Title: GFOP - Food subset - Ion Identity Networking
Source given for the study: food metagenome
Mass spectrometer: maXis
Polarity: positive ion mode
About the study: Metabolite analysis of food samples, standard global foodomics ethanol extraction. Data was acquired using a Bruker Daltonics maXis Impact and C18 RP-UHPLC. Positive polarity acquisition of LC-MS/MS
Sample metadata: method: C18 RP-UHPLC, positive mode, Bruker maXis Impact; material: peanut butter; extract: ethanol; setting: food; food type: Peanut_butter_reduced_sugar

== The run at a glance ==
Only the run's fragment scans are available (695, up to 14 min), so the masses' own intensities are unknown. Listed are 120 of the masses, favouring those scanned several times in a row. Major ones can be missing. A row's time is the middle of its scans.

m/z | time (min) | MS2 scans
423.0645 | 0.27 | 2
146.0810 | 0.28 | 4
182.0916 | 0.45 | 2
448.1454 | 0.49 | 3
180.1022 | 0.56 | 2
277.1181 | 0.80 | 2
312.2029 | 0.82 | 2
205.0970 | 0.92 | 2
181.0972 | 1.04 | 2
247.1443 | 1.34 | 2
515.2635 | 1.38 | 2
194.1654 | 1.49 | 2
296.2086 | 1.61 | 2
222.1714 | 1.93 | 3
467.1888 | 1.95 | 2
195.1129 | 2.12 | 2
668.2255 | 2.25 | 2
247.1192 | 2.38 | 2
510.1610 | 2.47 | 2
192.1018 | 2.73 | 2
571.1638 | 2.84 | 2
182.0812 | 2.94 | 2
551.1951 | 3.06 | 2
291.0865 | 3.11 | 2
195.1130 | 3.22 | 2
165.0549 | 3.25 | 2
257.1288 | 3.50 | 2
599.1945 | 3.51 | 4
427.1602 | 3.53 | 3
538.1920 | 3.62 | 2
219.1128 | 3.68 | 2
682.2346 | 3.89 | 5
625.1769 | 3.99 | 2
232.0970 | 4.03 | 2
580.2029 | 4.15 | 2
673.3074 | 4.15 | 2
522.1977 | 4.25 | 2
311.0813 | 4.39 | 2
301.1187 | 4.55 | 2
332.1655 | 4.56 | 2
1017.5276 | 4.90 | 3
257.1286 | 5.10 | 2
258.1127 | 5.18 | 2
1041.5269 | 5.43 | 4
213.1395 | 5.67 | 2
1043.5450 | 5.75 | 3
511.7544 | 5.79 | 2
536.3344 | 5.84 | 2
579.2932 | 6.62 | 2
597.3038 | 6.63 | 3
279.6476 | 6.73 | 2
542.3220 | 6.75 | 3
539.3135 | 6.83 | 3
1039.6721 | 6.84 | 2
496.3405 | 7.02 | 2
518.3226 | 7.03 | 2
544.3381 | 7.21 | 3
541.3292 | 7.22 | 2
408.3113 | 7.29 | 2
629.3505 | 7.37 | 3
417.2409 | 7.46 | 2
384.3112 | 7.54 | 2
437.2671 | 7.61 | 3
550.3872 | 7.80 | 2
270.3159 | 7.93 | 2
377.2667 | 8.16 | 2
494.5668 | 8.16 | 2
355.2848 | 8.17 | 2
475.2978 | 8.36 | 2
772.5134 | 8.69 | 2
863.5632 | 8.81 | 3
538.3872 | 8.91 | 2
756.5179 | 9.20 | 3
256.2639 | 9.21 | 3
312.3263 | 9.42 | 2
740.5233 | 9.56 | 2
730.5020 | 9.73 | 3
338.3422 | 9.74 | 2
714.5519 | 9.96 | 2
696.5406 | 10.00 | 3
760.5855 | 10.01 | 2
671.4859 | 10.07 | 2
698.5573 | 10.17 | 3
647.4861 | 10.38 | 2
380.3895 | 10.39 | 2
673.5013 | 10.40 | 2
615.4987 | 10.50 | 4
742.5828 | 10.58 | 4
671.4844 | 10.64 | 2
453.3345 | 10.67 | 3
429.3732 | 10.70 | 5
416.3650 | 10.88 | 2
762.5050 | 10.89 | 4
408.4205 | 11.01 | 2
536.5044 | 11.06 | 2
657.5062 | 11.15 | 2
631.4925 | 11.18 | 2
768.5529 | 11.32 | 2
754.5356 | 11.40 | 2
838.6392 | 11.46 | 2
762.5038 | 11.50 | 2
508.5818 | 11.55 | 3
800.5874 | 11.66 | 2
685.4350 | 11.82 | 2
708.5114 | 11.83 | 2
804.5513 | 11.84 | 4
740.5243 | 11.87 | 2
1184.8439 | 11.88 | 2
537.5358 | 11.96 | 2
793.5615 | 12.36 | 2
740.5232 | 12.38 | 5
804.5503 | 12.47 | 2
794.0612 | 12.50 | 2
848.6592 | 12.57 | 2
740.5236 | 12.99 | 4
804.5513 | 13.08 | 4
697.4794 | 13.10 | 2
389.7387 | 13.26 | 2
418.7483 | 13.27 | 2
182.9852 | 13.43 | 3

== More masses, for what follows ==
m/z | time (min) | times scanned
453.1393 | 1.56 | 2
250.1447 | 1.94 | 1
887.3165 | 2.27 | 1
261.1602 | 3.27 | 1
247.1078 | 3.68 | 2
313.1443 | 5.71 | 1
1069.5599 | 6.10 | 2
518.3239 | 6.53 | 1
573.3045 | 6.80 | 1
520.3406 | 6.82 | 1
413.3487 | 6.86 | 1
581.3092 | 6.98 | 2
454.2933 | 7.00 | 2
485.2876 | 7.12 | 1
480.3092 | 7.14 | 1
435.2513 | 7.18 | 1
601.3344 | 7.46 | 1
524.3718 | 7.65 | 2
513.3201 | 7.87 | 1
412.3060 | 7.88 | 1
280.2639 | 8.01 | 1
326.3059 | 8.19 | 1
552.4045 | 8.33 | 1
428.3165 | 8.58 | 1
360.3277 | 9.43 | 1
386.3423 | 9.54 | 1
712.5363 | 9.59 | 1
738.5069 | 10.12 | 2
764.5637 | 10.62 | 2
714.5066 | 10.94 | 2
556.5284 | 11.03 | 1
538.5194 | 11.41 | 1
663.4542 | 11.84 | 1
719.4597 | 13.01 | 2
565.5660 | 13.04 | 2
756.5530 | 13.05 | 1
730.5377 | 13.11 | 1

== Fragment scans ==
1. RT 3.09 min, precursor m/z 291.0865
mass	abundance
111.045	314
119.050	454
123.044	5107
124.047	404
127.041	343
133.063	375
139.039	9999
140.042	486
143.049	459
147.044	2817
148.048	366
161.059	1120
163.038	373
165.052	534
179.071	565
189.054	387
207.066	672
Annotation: [M+H]+ of epicatechin (C15H14O6); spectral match. Oc1cc(O)c2c(c1)OC(c1ccc(O)c(O)c1)C(O)C2 The isomer 3`,4,4`,5,7-Pentahydroxyflavan (Oc1cc(O)c2c(c1)OC(c1ccc(O)c(O)c1)CC2O) fits about as well.
Peak formulas, by exact mass: 189.054 = C11H9O3+; 179.071 = C10H11O3+; 163.038 = C9H7O3+; 161.059 = C10H9O2+; 147.044 = C9H7O2+; 143.049 = C10H7O+; 139.039 = C7H7O3+; 123.044 = C7H7O2+; 119.050 = C8H7O+

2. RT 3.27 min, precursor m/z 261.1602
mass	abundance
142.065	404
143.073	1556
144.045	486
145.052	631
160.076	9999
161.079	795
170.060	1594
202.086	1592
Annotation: [M]+ of C15H21N2O2; best candidate, uncertain: COC(=O)C(Cc1c[nH]c2ccccc12)[N+](C)(C)C.
Ranked candidates for C15H21N2O2 [M]+: COC(=O)C(Cc1c[nH]c2ccccc12)[N+](C)(C)C (0.55); something else (0.45)
Peak formulas, by exact mass: 202.086 = C12H12NO2+; 160.076 = C10H10NO+; 144.045 = C9H6NO+; 143.073 = C10H9N+•; 142.065 = C10H8N+

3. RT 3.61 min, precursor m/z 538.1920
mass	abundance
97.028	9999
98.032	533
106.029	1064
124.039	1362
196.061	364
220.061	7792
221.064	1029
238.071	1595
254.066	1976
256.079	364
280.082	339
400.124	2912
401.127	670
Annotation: [M+H]+ of C25H31NO12; a weak lead is O=C(OCC1(O)COC(OC2C(Oc3ccc(CCO)cc3)OC(CO)C(O)C2O)C1O)c1cccnc1 or something close to it. Likely class: Organooxygen compounds.
Peak formulas, by exact mass: 400.124 = C17H22NO10+; 254.066 = C11H12NO6+; 238.071 = C11H12NO5+; 220.061 = C11H10NO4+; 124.039 = C6H6NO2+; 106.029 = C6H4NO+; 97.028 = C5H5O2+

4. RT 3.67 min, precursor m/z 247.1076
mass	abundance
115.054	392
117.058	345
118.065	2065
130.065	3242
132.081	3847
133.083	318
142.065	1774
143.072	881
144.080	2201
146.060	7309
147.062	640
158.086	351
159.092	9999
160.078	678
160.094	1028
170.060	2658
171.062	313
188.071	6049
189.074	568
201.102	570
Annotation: N-Acetyltryptophan, C13H14N2O3, [M+H]+, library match (level 2). SMILES [nH]1cc(CC(N=C(C)O)C(=O)O)c2ccccc12 No standard was run, so an isomer is possible.
Peak formulas, by exact mass: 201.102 = C12H13N2O+; 188.071 = C11H10NO2+; 170.060 = C11H8NO+; 159.092 = C10H11N2+ tryptophan immonium; 146.060 = C9H8NO+; 144.080 = C10H10N+; 142.065 = C10H8N+; 132.081 = C9H10N+; 130.065 = C9H8N+ indolylmethyl (quinolinium); 118.065 = C8H8N+; 115.054 = C9H7+

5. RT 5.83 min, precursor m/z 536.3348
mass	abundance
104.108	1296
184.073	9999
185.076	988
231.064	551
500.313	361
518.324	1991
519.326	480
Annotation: Tentatively the lipid LPC 18:2;O (C26H50NO8P, [M+H]+).
Peak formulas, by exact mass: 518.324 = C26H49NO7P+; 231.064 = C13H11O4+; 184.073 = C5H15NO4P+

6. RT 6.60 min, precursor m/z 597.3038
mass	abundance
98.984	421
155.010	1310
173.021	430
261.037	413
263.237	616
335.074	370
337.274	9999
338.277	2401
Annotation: Tentatively the lipid LPI 18:2 (C27H49O12P, [M+H]+).
Peak formulas, by exact mass: 337.274 = C21H37O3+; 263.237 = C18H31O+; 261.037 = C6H14O9P+; 173.021 = C3H10O6P+; 155.010 = C3H8O5P+; 98.984 = H4O4P+

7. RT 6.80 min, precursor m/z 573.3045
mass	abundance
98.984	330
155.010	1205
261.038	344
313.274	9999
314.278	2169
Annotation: Probably LPI 16:0, C25H49O12P, as [M+H]+.
Peak formulas, by exact mass: 313.274 = C19H37O3+; 155.010 = C3H8O5P+

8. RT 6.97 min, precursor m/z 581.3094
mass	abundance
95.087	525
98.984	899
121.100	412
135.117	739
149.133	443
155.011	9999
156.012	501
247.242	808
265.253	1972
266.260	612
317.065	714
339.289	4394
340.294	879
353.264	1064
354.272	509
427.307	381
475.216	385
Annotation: Tentatively the lipid LPI 18:1 (C27H51O12P, [M+H-H2O]+).
Peak formulas, by exact mass: 339.289 = C21H39O3+; 265.253 = C18H33O+; 247.242 = C18H31+; 155.011 = C3H8O5P+; 149.133 = C11H17+; 135.117 = C10H15+; 98.984 = H4O4P+

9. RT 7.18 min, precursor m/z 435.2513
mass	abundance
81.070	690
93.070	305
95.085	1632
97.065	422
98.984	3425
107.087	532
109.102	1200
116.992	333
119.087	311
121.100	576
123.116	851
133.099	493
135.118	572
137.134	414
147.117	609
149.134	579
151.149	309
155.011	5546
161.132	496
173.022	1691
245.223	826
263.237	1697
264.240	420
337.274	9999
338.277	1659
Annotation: Tentatively the lipid LPA 18:2 (C21H39O7P, [M+H]+).
Peak formulas, by exact mass: 337.274 = C21H37O3+; 263.237 = C18H31O+; 161.132 = C12H17+; 155.011 = C3H8O5P+; 147.117 = C11H15+; 123.116 = C9H15+; 121.100 = C9H13+; 109.102 = C8H13+; 98.984 = H4O4P+; 97.065 = C6H9O+; 95.085 = C7H11+; 81.070 = C6H9+

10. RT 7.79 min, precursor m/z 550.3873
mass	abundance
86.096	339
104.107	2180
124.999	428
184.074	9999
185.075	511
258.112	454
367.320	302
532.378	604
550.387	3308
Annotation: [M+H]+ of LPC 20:1, C28H56NO7P (rule-based lipid annotation).
Peak formulas, by exact mass: 550.387 = precursor; 532.378 = C28H55NO6P+; 184.074 = C5H15NO4P+; 124.999 = C2H6O4P+; 104.107 = C5H14NO+

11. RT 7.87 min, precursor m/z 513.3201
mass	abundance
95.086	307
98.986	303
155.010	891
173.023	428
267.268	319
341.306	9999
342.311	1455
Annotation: Probably LPG 18:0, C24H49O9P, as [M+H]+.
Peak formulas, by exact mass: 341.306 = C21H41O3+; 155.010 = C3H8O5P+

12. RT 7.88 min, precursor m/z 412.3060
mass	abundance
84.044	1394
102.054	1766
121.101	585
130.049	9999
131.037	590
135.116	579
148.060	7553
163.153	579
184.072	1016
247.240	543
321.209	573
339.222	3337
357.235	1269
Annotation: Tentatively the lipid FA 18:1 amide of glutamic acid (C23H41NO5, [M+H]+).
Peak formulas, by exact mass: 148.060 = C5H10NO4+; 135.116 = C10H15+; 130.049 = C5H8NO3+; 121.101 = C9H13+; 102.054 = C4H8NO2+; 84.044 = C4H6NO+

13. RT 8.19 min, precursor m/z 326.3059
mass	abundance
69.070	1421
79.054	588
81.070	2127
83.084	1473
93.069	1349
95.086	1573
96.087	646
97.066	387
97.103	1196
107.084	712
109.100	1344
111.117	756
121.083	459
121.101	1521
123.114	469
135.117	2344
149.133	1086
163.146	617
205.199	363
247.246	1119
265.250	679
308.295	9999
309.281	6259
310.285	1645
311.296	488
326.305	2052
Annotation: Tentatively the lipid NAE 18:1 (C20H39NO2, [M+H]+).
Peak formulas, by exact mass: 326.305 = precursor; 308.295 = C20H38NO+; 149.133 = C11H17+; 135.117 = C10H15+; 121.101 = C9H13+; 111.117 = C8H15+; 95.086 = C7H11+; 93.069 = C7H9+; 81.070 = C6H9+; 79.054 = C6H7+; 69.070 = C5H9+

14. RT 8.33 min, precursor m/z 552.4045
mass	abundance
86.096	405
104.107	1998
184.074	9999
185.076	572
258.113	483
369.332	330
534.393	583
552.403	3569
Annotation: [M+H]+ of LPC 20:0, C28H58NO7P (rule-based lipid annotation).
Peak formulas, by exact mass: 552.403 = precursor; 534.393 = C28H57NO6P+; 184.074 = C5H15NO4P+; 104.107 = C5H14NO+; 86.096 = C5H12N+

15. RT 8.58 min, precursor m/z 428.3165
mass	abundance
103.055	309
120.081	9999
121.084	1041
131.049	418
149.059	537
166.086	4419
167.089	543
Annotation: Tentatively the lipid FA 18:2 amide of phenylalanine (C27H41NO3, [M+H]+).
Peak formulas, by exact mass: 166.086 = C9H12NO2+; 149.059 = C9H9O2+; 131.049 = C9H7O+; 120.081 = C8H10N+

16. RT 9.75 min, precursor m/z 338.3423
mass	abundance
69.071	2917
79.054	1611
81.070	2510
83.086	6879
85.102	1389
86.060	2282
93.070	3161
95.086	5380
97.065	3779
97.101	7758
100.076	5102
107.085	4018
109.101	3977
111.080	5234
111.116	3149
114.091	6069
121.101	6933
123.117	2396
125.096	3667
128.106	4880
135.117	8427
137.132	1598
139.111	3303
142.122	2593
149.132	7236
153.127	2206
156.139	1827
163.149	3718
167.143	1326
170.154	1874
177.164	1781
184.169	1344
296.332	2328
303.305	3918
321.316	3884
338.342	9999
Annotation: C22H43NO, seen as [M+H]+: FA 22:1 amide. The chain is known only by its carbons and double bonds.
Peak formulas, by exact mass: 338.342 = precursor; 321.316 = C22H41O+; 303.305 = C22H39+; 184.169 = C11H22NO+; 177.164 = C13H21+; 170.154 = C10H20NO+; 167.143 = C11H19O+; 163.149 = C12H19+; 156.139 = C9H18NO+; 153.127 = C10H17O+; 149.132 = C11H17+; 142.122 = C8H16NO+; 139.111 = C9H15O+; 137.132 = C10H17+; 135.117 = C10H15+; 128.106 = C7H14NO+; 125.096 = C8H13O+; 123.117 = C9H15+; 121.101 = C9H13+; 114.091 = C6H12NO+; 111.116 = C8H15+; 111.080 = C7H11O+; 109.101 = C8H13+; 107.085 = C8H11+; 100.076 = C5H10NO+; 97.101 = C7H13+; 97.065 = C6H9O+; 95.086 = C7H11+; 93.070 = C7H9+; 86.060 = C4H8NO+; 85.102 = C6H13+; 83.086 = C6H11+; 81.070 = C6H9+; 69.071 = C5H9+

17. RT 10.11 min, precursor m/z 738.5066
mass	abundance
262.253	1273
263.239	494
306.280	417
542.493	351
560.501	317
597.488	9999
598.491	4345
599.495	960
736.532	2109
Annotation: PE 36:5, C41H72NO8P, [M+H]+; phosphatidylethanolamine by its class-specific fragments. Only the total of carbons and double bonds is known.
Peak formulas, by exact mass: 597.488 = C39H65O4+; 262.253 = C18H32N+

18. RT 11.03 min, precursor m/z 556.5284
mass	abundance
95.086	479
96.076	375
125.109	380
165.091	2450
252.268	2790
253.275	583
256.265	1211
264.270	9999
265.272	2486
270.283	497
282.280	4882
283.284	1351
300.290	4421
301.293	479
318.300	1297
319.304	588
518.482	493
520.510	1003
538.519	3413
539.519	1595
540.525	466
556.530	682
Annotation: Tentatively the lipid Cer 34:0;O3 (C34H69NO4, [M+H]+).
Peak formulas, by exact mass: 556.530 = precursor; 538.519 = C34H68NO3+; 520.510 = C34H66NO2+; 318.300 = C18H40NO3+; 300.290 = C18H38NO2+; 282.280 = C18H36NO+; 264.270 = C18H34N+; 252.268 = C17H34N+; 165.091 = C10H13O2+; 95.086 = C7H11+

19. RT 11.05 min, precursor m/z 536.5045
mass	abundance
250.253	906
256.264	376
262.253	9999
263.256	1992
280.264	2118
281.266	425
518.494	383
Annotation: Tentatively the lipid Cer 34:2;O2 (C34H65NO3, [M+H]+).
Peak formulas, by exact mass: 280.264 = C18H34NO+; 262.253 = C18H32N+; 250.253 = C17H32N+

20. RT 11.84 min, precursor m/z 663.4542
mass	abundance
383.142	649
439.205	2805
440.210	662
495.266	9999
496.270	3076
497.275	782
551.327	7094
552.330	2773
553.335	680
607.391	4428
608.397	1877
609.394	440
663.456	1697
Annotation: Neutral formula C42H63O4P ([M+H]+); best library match Tris(2,4-di-tert-butylphenyl)phosphate, SMILES CC(C)(C)c1ccc(OP(=O)(Oc2ccc(C(C)(C)C)cc2C(C)(C)C)Oc2ccc(C(C)(C)C)cc2C(C)(C)C)c(C(C)(C)C)c1.
Peak formulas, by exact mass: 663.456 = precursor; 607.391 = C38H56O4P+; 551.327 = C34H48O4P+; 495.266 = C30H40O4P+; 439.205 = C26H32O4P+; 383.142 = C22H24O4P+

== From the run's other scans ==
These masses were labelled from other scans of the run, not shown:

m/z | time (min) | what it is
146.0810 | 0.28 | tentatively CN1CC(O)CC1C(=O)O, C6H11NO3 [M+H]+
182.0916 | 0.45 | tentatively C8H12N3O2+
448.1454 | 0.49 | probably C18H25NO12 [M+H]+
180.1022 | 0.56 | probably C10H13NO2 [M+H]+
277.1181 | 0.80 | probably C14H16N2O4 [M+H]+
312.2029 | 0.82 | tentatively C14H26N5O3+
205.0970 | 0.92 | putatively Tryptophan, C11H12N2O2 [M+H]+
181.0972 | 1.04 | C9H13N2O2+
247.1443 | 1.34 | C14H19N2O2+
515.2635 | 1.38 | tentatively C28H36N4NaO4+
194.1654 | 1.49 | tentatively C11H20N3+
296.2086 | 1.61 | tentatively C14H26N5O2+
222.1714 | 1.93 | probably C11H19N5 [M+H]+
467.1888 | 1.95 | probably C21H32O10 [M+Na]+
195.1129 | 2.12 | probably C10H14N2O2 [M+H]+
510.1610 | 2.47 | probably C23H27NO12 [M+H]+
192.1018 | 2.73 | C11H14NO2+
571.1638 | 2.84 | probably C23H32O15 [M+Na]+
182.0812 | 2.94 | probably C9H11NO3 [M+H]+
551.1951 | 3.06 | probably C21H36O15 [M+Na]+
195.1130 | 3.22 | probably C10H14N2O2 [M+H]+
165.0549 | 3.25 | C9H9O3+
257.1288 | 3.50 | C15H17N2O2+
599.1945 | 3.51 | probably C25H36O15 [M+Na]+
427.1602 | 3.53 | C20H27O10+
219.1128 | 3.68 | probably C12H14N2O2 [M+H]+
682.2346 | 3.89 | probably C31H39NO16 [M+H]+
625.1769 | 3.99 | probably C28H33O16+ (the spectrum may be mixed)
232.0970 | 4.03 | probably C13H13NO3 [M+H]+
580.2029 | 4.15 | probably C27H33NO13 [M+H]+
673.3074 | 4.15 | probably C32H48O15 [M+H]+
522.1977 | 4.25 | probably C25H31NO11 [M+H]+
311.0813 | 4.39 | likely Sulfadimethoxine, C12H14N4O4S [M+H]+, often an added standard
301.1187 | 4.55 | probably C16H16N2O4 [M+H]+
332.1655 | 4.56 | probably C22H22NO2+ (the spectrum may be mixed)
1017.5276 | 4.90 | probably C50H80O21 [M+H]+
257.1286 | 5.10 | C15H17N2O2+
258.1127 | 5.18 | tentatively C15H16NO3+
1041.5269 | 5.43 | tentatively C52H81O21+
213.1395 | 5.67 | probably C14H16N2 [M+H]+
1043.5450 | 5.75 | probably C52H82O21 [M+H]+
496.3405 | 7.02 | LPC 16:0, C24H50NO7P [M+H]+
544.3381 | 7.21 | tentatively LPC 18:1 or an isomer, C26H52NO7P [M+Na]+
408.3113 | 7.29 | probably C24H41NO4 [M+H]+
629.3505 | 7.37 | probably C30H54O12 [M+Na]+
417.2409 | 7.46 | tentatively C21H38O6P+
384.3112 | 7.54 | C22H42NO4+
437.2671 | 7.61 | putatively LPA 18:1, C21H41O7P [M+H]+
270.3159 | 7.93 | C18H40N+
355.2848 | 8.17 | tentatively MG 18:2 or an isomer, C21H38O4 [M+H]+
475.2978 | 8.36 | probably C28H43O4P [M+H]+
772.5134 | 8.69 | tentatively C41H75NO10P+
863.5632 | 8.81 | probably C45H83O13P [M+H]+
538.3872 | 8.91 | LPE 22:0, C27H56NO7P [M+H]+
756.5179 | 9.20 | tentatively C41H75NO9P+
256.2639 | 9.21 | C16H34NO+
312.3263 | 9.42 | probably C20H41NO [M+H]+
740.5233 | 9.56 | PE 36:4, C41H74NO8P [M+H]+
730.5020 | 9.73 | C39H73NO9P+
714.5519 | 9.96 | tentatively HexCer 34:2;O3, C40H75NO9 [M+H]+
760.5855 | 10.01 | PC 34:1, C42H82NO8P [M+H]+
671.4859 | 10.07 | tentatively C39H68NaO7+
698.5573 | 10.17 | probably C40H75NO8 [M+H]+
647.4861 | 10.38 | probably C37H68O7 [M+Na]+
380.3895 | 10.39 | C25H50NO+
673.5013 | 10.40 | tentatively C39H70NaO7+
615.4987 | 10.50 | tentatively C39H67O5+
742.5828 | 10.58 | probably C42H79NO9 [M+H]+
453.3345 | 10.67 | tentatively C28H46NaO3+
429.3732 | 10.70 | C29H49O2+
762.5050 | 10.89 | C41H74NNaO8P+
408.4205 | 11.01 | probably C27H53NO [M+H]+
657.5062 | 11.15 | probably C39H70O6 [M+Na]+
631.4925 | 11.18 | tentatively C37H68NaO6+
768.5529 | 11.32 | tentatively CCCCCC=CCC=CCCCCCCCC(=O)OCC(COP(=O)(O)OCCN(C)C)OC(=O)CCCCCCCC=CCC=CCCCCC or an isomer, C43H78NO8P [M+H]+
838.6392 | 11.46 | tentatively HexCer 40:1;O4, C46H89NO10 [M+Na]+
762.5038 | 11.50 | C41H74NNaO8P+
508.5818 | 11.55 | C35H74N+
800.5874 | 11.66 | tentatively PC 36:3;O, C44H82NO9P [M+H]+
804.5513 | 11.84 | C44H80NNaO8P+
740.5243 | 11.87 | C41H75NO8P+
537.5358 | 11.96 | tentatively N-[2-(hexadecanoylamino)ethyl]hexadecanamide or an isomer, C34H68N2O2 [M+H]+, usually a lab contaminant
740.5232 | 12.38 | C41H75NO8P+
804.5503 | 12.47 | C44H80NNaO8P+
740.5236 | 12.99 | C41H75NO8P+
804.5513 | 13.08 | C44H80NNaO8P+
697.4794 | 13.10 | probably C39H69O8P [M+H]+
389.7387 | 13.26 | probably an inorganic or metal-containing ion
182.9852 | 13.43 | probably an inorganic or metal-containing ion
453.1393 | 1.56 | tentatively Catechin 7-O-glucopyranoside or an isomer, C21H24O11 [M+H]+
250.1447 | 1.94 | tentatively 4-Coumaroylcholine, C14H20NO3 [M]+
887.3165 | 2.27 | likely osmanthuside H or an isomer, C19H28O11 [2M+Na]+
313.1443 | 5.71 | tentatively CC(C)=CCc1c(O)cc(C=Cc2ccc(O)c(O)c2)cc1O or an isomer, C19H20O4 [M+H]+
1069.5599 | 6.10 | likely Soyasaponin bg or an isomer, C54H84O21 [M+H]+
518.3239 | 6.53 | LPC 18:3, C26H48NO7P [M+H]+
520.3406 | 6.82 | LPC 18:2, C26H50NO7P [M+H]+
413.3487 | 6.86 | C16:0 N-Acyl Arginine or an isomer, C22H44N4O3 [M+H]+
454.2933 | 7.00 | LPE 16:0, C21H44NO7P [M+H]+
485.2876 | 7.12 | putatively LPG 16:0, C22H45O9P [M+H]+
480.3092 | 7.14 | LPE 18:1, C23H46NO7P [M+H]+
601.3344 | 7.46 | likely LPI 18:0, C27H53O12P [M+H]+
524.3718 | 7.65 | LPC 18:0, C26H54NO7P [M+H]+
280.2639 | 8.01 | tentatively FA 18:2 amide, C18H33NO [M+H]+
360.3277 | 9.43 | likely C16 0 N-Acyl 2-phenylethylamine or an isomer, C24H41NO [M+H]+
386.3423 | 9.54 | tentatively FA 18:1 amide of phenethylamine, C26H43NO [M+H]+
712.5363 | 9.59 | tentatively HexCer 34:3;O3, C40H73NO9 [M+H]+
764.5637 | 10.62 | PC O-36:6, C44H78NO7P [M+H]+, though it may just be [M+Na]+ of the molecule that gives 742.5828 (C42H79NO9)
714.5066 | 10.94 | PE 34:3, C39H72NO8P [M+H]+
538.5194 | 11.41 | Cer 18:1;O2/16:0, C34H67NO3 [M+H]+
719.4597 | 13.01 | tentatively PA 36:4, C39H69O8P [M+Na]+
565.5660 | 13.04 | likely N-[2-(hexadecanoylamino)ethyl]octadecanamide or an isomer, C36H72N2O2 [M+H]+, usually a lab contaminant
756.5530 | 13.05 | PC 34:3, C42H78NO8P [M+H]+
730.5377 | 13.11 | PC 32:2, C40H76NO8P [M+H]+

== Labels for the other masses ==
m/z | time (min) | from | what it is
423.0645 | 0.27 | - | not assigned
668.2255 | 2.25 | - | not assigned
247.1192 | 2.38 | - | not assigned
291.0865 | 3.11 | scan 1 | putatively epicatechin or an isomer, C15H14O6 [M+H]+
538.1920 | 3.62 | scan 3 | tentatively O=C(OCC1(O)COC(OC2C(Oc3ccc(CCO)cc3)OC(CO)C(O)C2O)C1O)c1cccnc1 or an isomer, C25H31NO12 [M+H]+
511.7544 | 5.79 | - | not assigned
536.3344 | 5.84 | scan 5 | tentatively LPC 18:2;O, C26H50NO8P [M+H]+
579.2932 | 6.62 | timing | probably [M+H-H2O]+ of the molecule that gives 597.3038 (tentatively LPI 18:2)
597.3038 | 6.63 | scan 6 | tentatively LPI 18:2, C27H49O12P [M+H]+
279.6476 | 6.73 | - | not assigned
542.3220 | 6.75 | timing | probably [M+Na]+ of the molecule that gives 520.3406 (LPC 18:2)
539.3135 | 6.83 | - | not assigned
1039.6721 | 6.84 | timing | probably [2M+H]+ of the molecule that gives 520.3406 (LPC 18:2)
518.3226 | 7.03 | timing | probably [M+Na]+ of the molecule that gives 496.3405 (LPC 16:0)
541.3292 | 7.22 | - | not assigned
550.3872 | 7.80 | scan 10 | LPC 20:1, C28H56NO7P [M+H]+
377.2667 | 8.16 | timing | probably [M+Na]+ of the molecule that gives 355.2848 (tentatively MG 18:2 or an isomer)
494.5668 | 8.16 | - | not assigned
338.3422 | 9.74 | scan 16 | putatively FA 22:1 amide, C22H43NO [M+H]+, usually a lab contaminant
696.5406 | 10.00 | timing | probably [M+H-H2O]+ of the molecule that gives 714.5519 (tentatively HexCer 34:2;O3)
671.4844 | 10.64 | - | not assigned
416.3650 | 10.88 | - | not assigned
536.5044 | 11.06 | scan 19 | tentatively Cer 34:2;O2, C34H65NO3 [M+H]+
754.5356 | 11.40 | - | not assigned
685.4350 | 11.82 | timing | probably [M+Na]+ of the molecule that gives 663.4542 (putatively Tris(2,4-di-tert-butylphenyl)phosphate), usually a lab contaminant
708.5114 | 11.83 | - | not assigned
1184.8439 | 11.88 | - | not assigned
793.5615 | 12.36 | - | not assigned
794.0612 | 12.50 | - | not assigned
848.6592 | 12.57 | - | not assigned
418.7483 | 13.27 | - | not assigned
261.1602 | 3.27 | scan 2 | tentatively COC(=O)C(Cc1c[nH]c2ccccc12)[N+](C)(C)C, C15H21N2O2 [M]+
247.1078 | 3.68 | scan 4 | putatively N-Acetyltryptophan, C13H14N2O3 [M+H]+
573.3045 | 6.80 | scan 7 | likely LPI 16:0, C25H49O12P [M+H]+
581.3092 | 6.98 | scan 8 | tentatively LPI 18:1, C27H51O12P [M+H-H2O]+
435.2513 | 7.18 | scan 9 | tentatively LPA 18:2, C21H39O7P [M+H]+
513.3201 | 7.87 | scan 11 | likely LPG 18:0, C24H49O9P [M+H]+
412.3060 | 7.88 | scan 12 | tentatively FA 18:1 amide of glutamic acid, C23H41NO5 [M+H]+
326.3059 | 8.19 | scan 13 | tentatively NAE 18:1, C20H39NO2 [M+H]+
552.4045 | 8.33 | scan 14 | LPC 20:0, C28H58NO7P [M+H]+
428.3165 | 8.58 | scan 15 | tentatively FA 18:2 amide of phenylalanine, C27H41NO3 [M+H]+
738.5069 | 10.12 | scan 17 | PE 36:5, C41H72NO8P [M+H]+
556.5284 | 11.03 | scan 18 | tentatively Cer 34:0;O3, C34H69NO4 [M+H]+
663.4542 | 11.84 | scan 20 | putatively Tris(2,4-di-tert-butylphenyl)phosphate, C42H63O4P [M+H]+, usually a lab contaminant

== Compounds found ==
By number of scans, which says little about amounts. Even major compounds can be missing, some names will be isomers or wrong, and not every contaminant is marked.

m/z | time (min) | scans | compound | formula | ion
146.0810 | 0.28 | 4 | tentatively CN1CC(O)CC1C(=O)O | C6H11NO3 | [M+H]+
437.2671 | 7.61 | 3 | putatively LPA 18:1 | C21H41O7P | [M+H]+
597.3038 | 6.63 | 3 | tentatively LPI 18:2 | C27H49O12P | [M+H]+
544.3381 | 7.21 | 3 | tentatively LPC 18:1 or an isomer | C26H52NO7P | [M+Na]+
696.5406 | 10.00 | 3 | tentatively HexCer 34:2;O3 | C40H75NO9 | probably [M+H-H2O]+
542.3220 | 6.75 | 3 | LPC 18:2 | C26H50NO7P | probably [M+Na]+
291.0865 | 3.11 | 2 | putatively epicatechin or an isomer | C15H14O6 | [M+H]+
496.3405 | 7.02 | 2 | LPC 16:0 | C24H50NO7P | [M+H]+
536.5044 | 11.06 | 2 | tentatively Cer 34:2;O2 | C34H65NO3 | [M+H]+
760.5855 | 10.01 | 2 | PC 34:1 | C42H82NO8P | [M+H]+
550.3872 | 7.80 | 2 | LPC 20:1 | C28H56NO7P | [M+H]+
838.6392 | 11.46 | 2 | tentatively HexCer 40:1;O4 | C46H89NO10 | [M+Na]+
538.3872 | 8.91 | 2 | LPE 22:0 | C27H56NO7P | [M+H]+
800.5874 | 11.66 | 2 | tentatively PC 36:3;O | C44H82NO9P | [M+H]+
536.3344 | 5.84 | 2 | tentatively LPC 18:2;O | C26H50NO8P | [M+H]+
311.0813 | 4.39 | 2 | likely Sulfadimethoxine, often an added standard | C12H14N4O4S | [M+H]+
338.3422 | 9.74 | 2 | putatively FA 22:1 amide, usually a lab contaminant | C22H43NO | [M+H]+
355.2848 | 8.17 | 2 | tentatively MG 18:2 or an isomer | C21H38O4 | [M+H]+
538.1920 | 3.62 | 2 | tentatively O=C(OCC1(O)COC(OC2C(Oc3ccc(CCO)cc3)OC(CO)C(O)C2O)C1O)c1cccnc1 or an isomer | C25H31NO12 | [M+H]+
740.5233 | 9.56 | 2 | PE 36:4 | C41H74NO8P | [M+H]+
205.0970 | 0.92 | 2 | putatively Tryptophan | C11H12N2O2 | [M+H]+
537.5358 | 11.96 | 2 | tentatively N-[2-(hexadecanoylamino)ethyl]hexadecanamide or an isomer, usually a lab contaminant | C34H68N2O2 | [M+H]+
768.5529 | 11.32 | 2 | tentatively CCCCCC=CCC=CCCCCCCCC(=O)OCC(COP(=O)(O)OCCN(C)C)OC(=O)CCCCCCCC=CCC=CCCCCC or an isomer | C43H78NO8P | [M+H]+
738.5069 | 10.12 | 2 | PE 36:5 | C41H72NO8P | [M+H]+
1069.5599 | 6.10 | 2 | likely Soyasaponin bg or an isomer | C54H84O21 | [M+H]+
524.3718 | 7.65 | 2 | LPC 18:0 | C26H54NO7P | [M+H]+
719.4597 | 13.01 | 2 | tentatively PA 36:4 | C39H69O8P | [M+Na]+
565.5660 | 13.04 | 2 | likely N-[2-(hexadecanoylamino)ethyl]octadecanamide or an isomer, usually a lab contaminant | C36H72N2O2 | [M+H]+
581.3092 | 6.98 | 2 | tentatively LPI 18:1 | C27H51O12P | [M+H-H2O]+
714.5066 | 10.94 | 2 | PE 34:3 | C39H72NO8P | [M+H]+
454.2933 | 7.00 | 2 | LPE 16:0 | C21H44NO7P | [M+H]+
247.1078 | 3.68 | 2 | putatively N-Acetyltryptophan | C13H14N2O3 | [M+H]+
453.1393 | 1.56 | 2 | tentatively Catechin 7-O-glucopyranoside or an isomer | C21H24O11 | [M+H]+
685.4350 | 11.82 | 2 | putatively Tris(2,4-di-tert-butylphenyl)phosphate, usually a lab contaminant | C42H63O4P | probably [M+Na]+
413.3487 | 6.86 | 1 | C16:0 N-Acyl Arginine or an isomer | C22H44N4O3 | [M+H]+
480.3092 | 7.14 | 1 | LPE 18:1 | C23H46NO7P | [M+H]+
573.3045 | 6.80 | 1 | likely LPI 16:0 | C25H49O12P | [M+H]+
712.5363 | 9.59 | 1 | tentatively HexCer 34:3;O3 | C40H73NO9 | [M+H]+
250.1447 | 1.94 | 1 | tentatively 4-Coumaroylcholine | C14H20NO3 | [M]+
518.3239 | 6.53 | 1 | LPC 18:3 | C26H48NO7P | [M+H]+
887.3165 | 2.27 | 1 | likely osmanthuside H or an isomer | C19H28O11 | [2M+Na]+
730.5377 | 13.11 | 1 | PC 32:2 | C40H76NO8P | [M+H]+
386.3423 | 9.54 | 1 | tentatively FA 18:1 amide of phenethylamine | C26H43NO | [M+H]+
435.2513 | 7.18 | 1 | tentatively LPA 18:2 | C21H39O7P | [M+H]+
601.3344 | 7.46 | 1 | likely LPI 18:0 | C27H53O12P | [M+H]+
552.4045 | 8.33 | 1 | LPC 20:0 | C28H58NO7P | [M+H]+
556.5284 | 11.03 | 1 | tentatively Cer 34:0;O3 | C34H69NO4 | [M+H]+
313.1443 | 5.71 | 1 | tentatively CC(C)=CCc1c(O)cc(C=Cc2ccc(O)c(O)c2)cc1O or an isomer | C19H20O4 | [M+H]+
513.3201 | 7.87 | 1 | likely LPG 18:0 | C24H49O9P | [M+H]+
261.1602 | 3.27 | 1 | tentatively COC(=O)C(Cc1c[nH]c2ccccc12)[N+](C)(C)C | C15H21N2O2 | [M]+
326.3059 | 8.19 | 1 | tentatively NAE 18:1 | C20H39NO2 | [M+H]+
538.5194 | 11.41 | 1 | Cer 18:1;O2/16:0 | C34H67NO3 | [M+H]+
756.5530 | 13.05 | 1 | PC 34:3 | C42H78NO8P | [M+H]+
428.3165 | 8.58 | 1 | tentatively FA 18:2 amide of phenylalanine | C27H41NO3 | [M+H]+
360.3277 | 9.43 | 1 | likely C16 0 N-Acyl 2-phenylethylamine or an isomer | C24H41NO | [M+H]+
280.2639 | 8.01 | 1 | tentatively FA 18:2 amide | C18H33NO | [M+H]+
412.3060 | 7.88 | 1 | tentatively FA 18:1 amide of glutamic acid | C23H41NO5 | [M+H]+
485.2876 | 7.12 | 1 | putatively LPG 16:0 | C22H45O9P | [M+H]+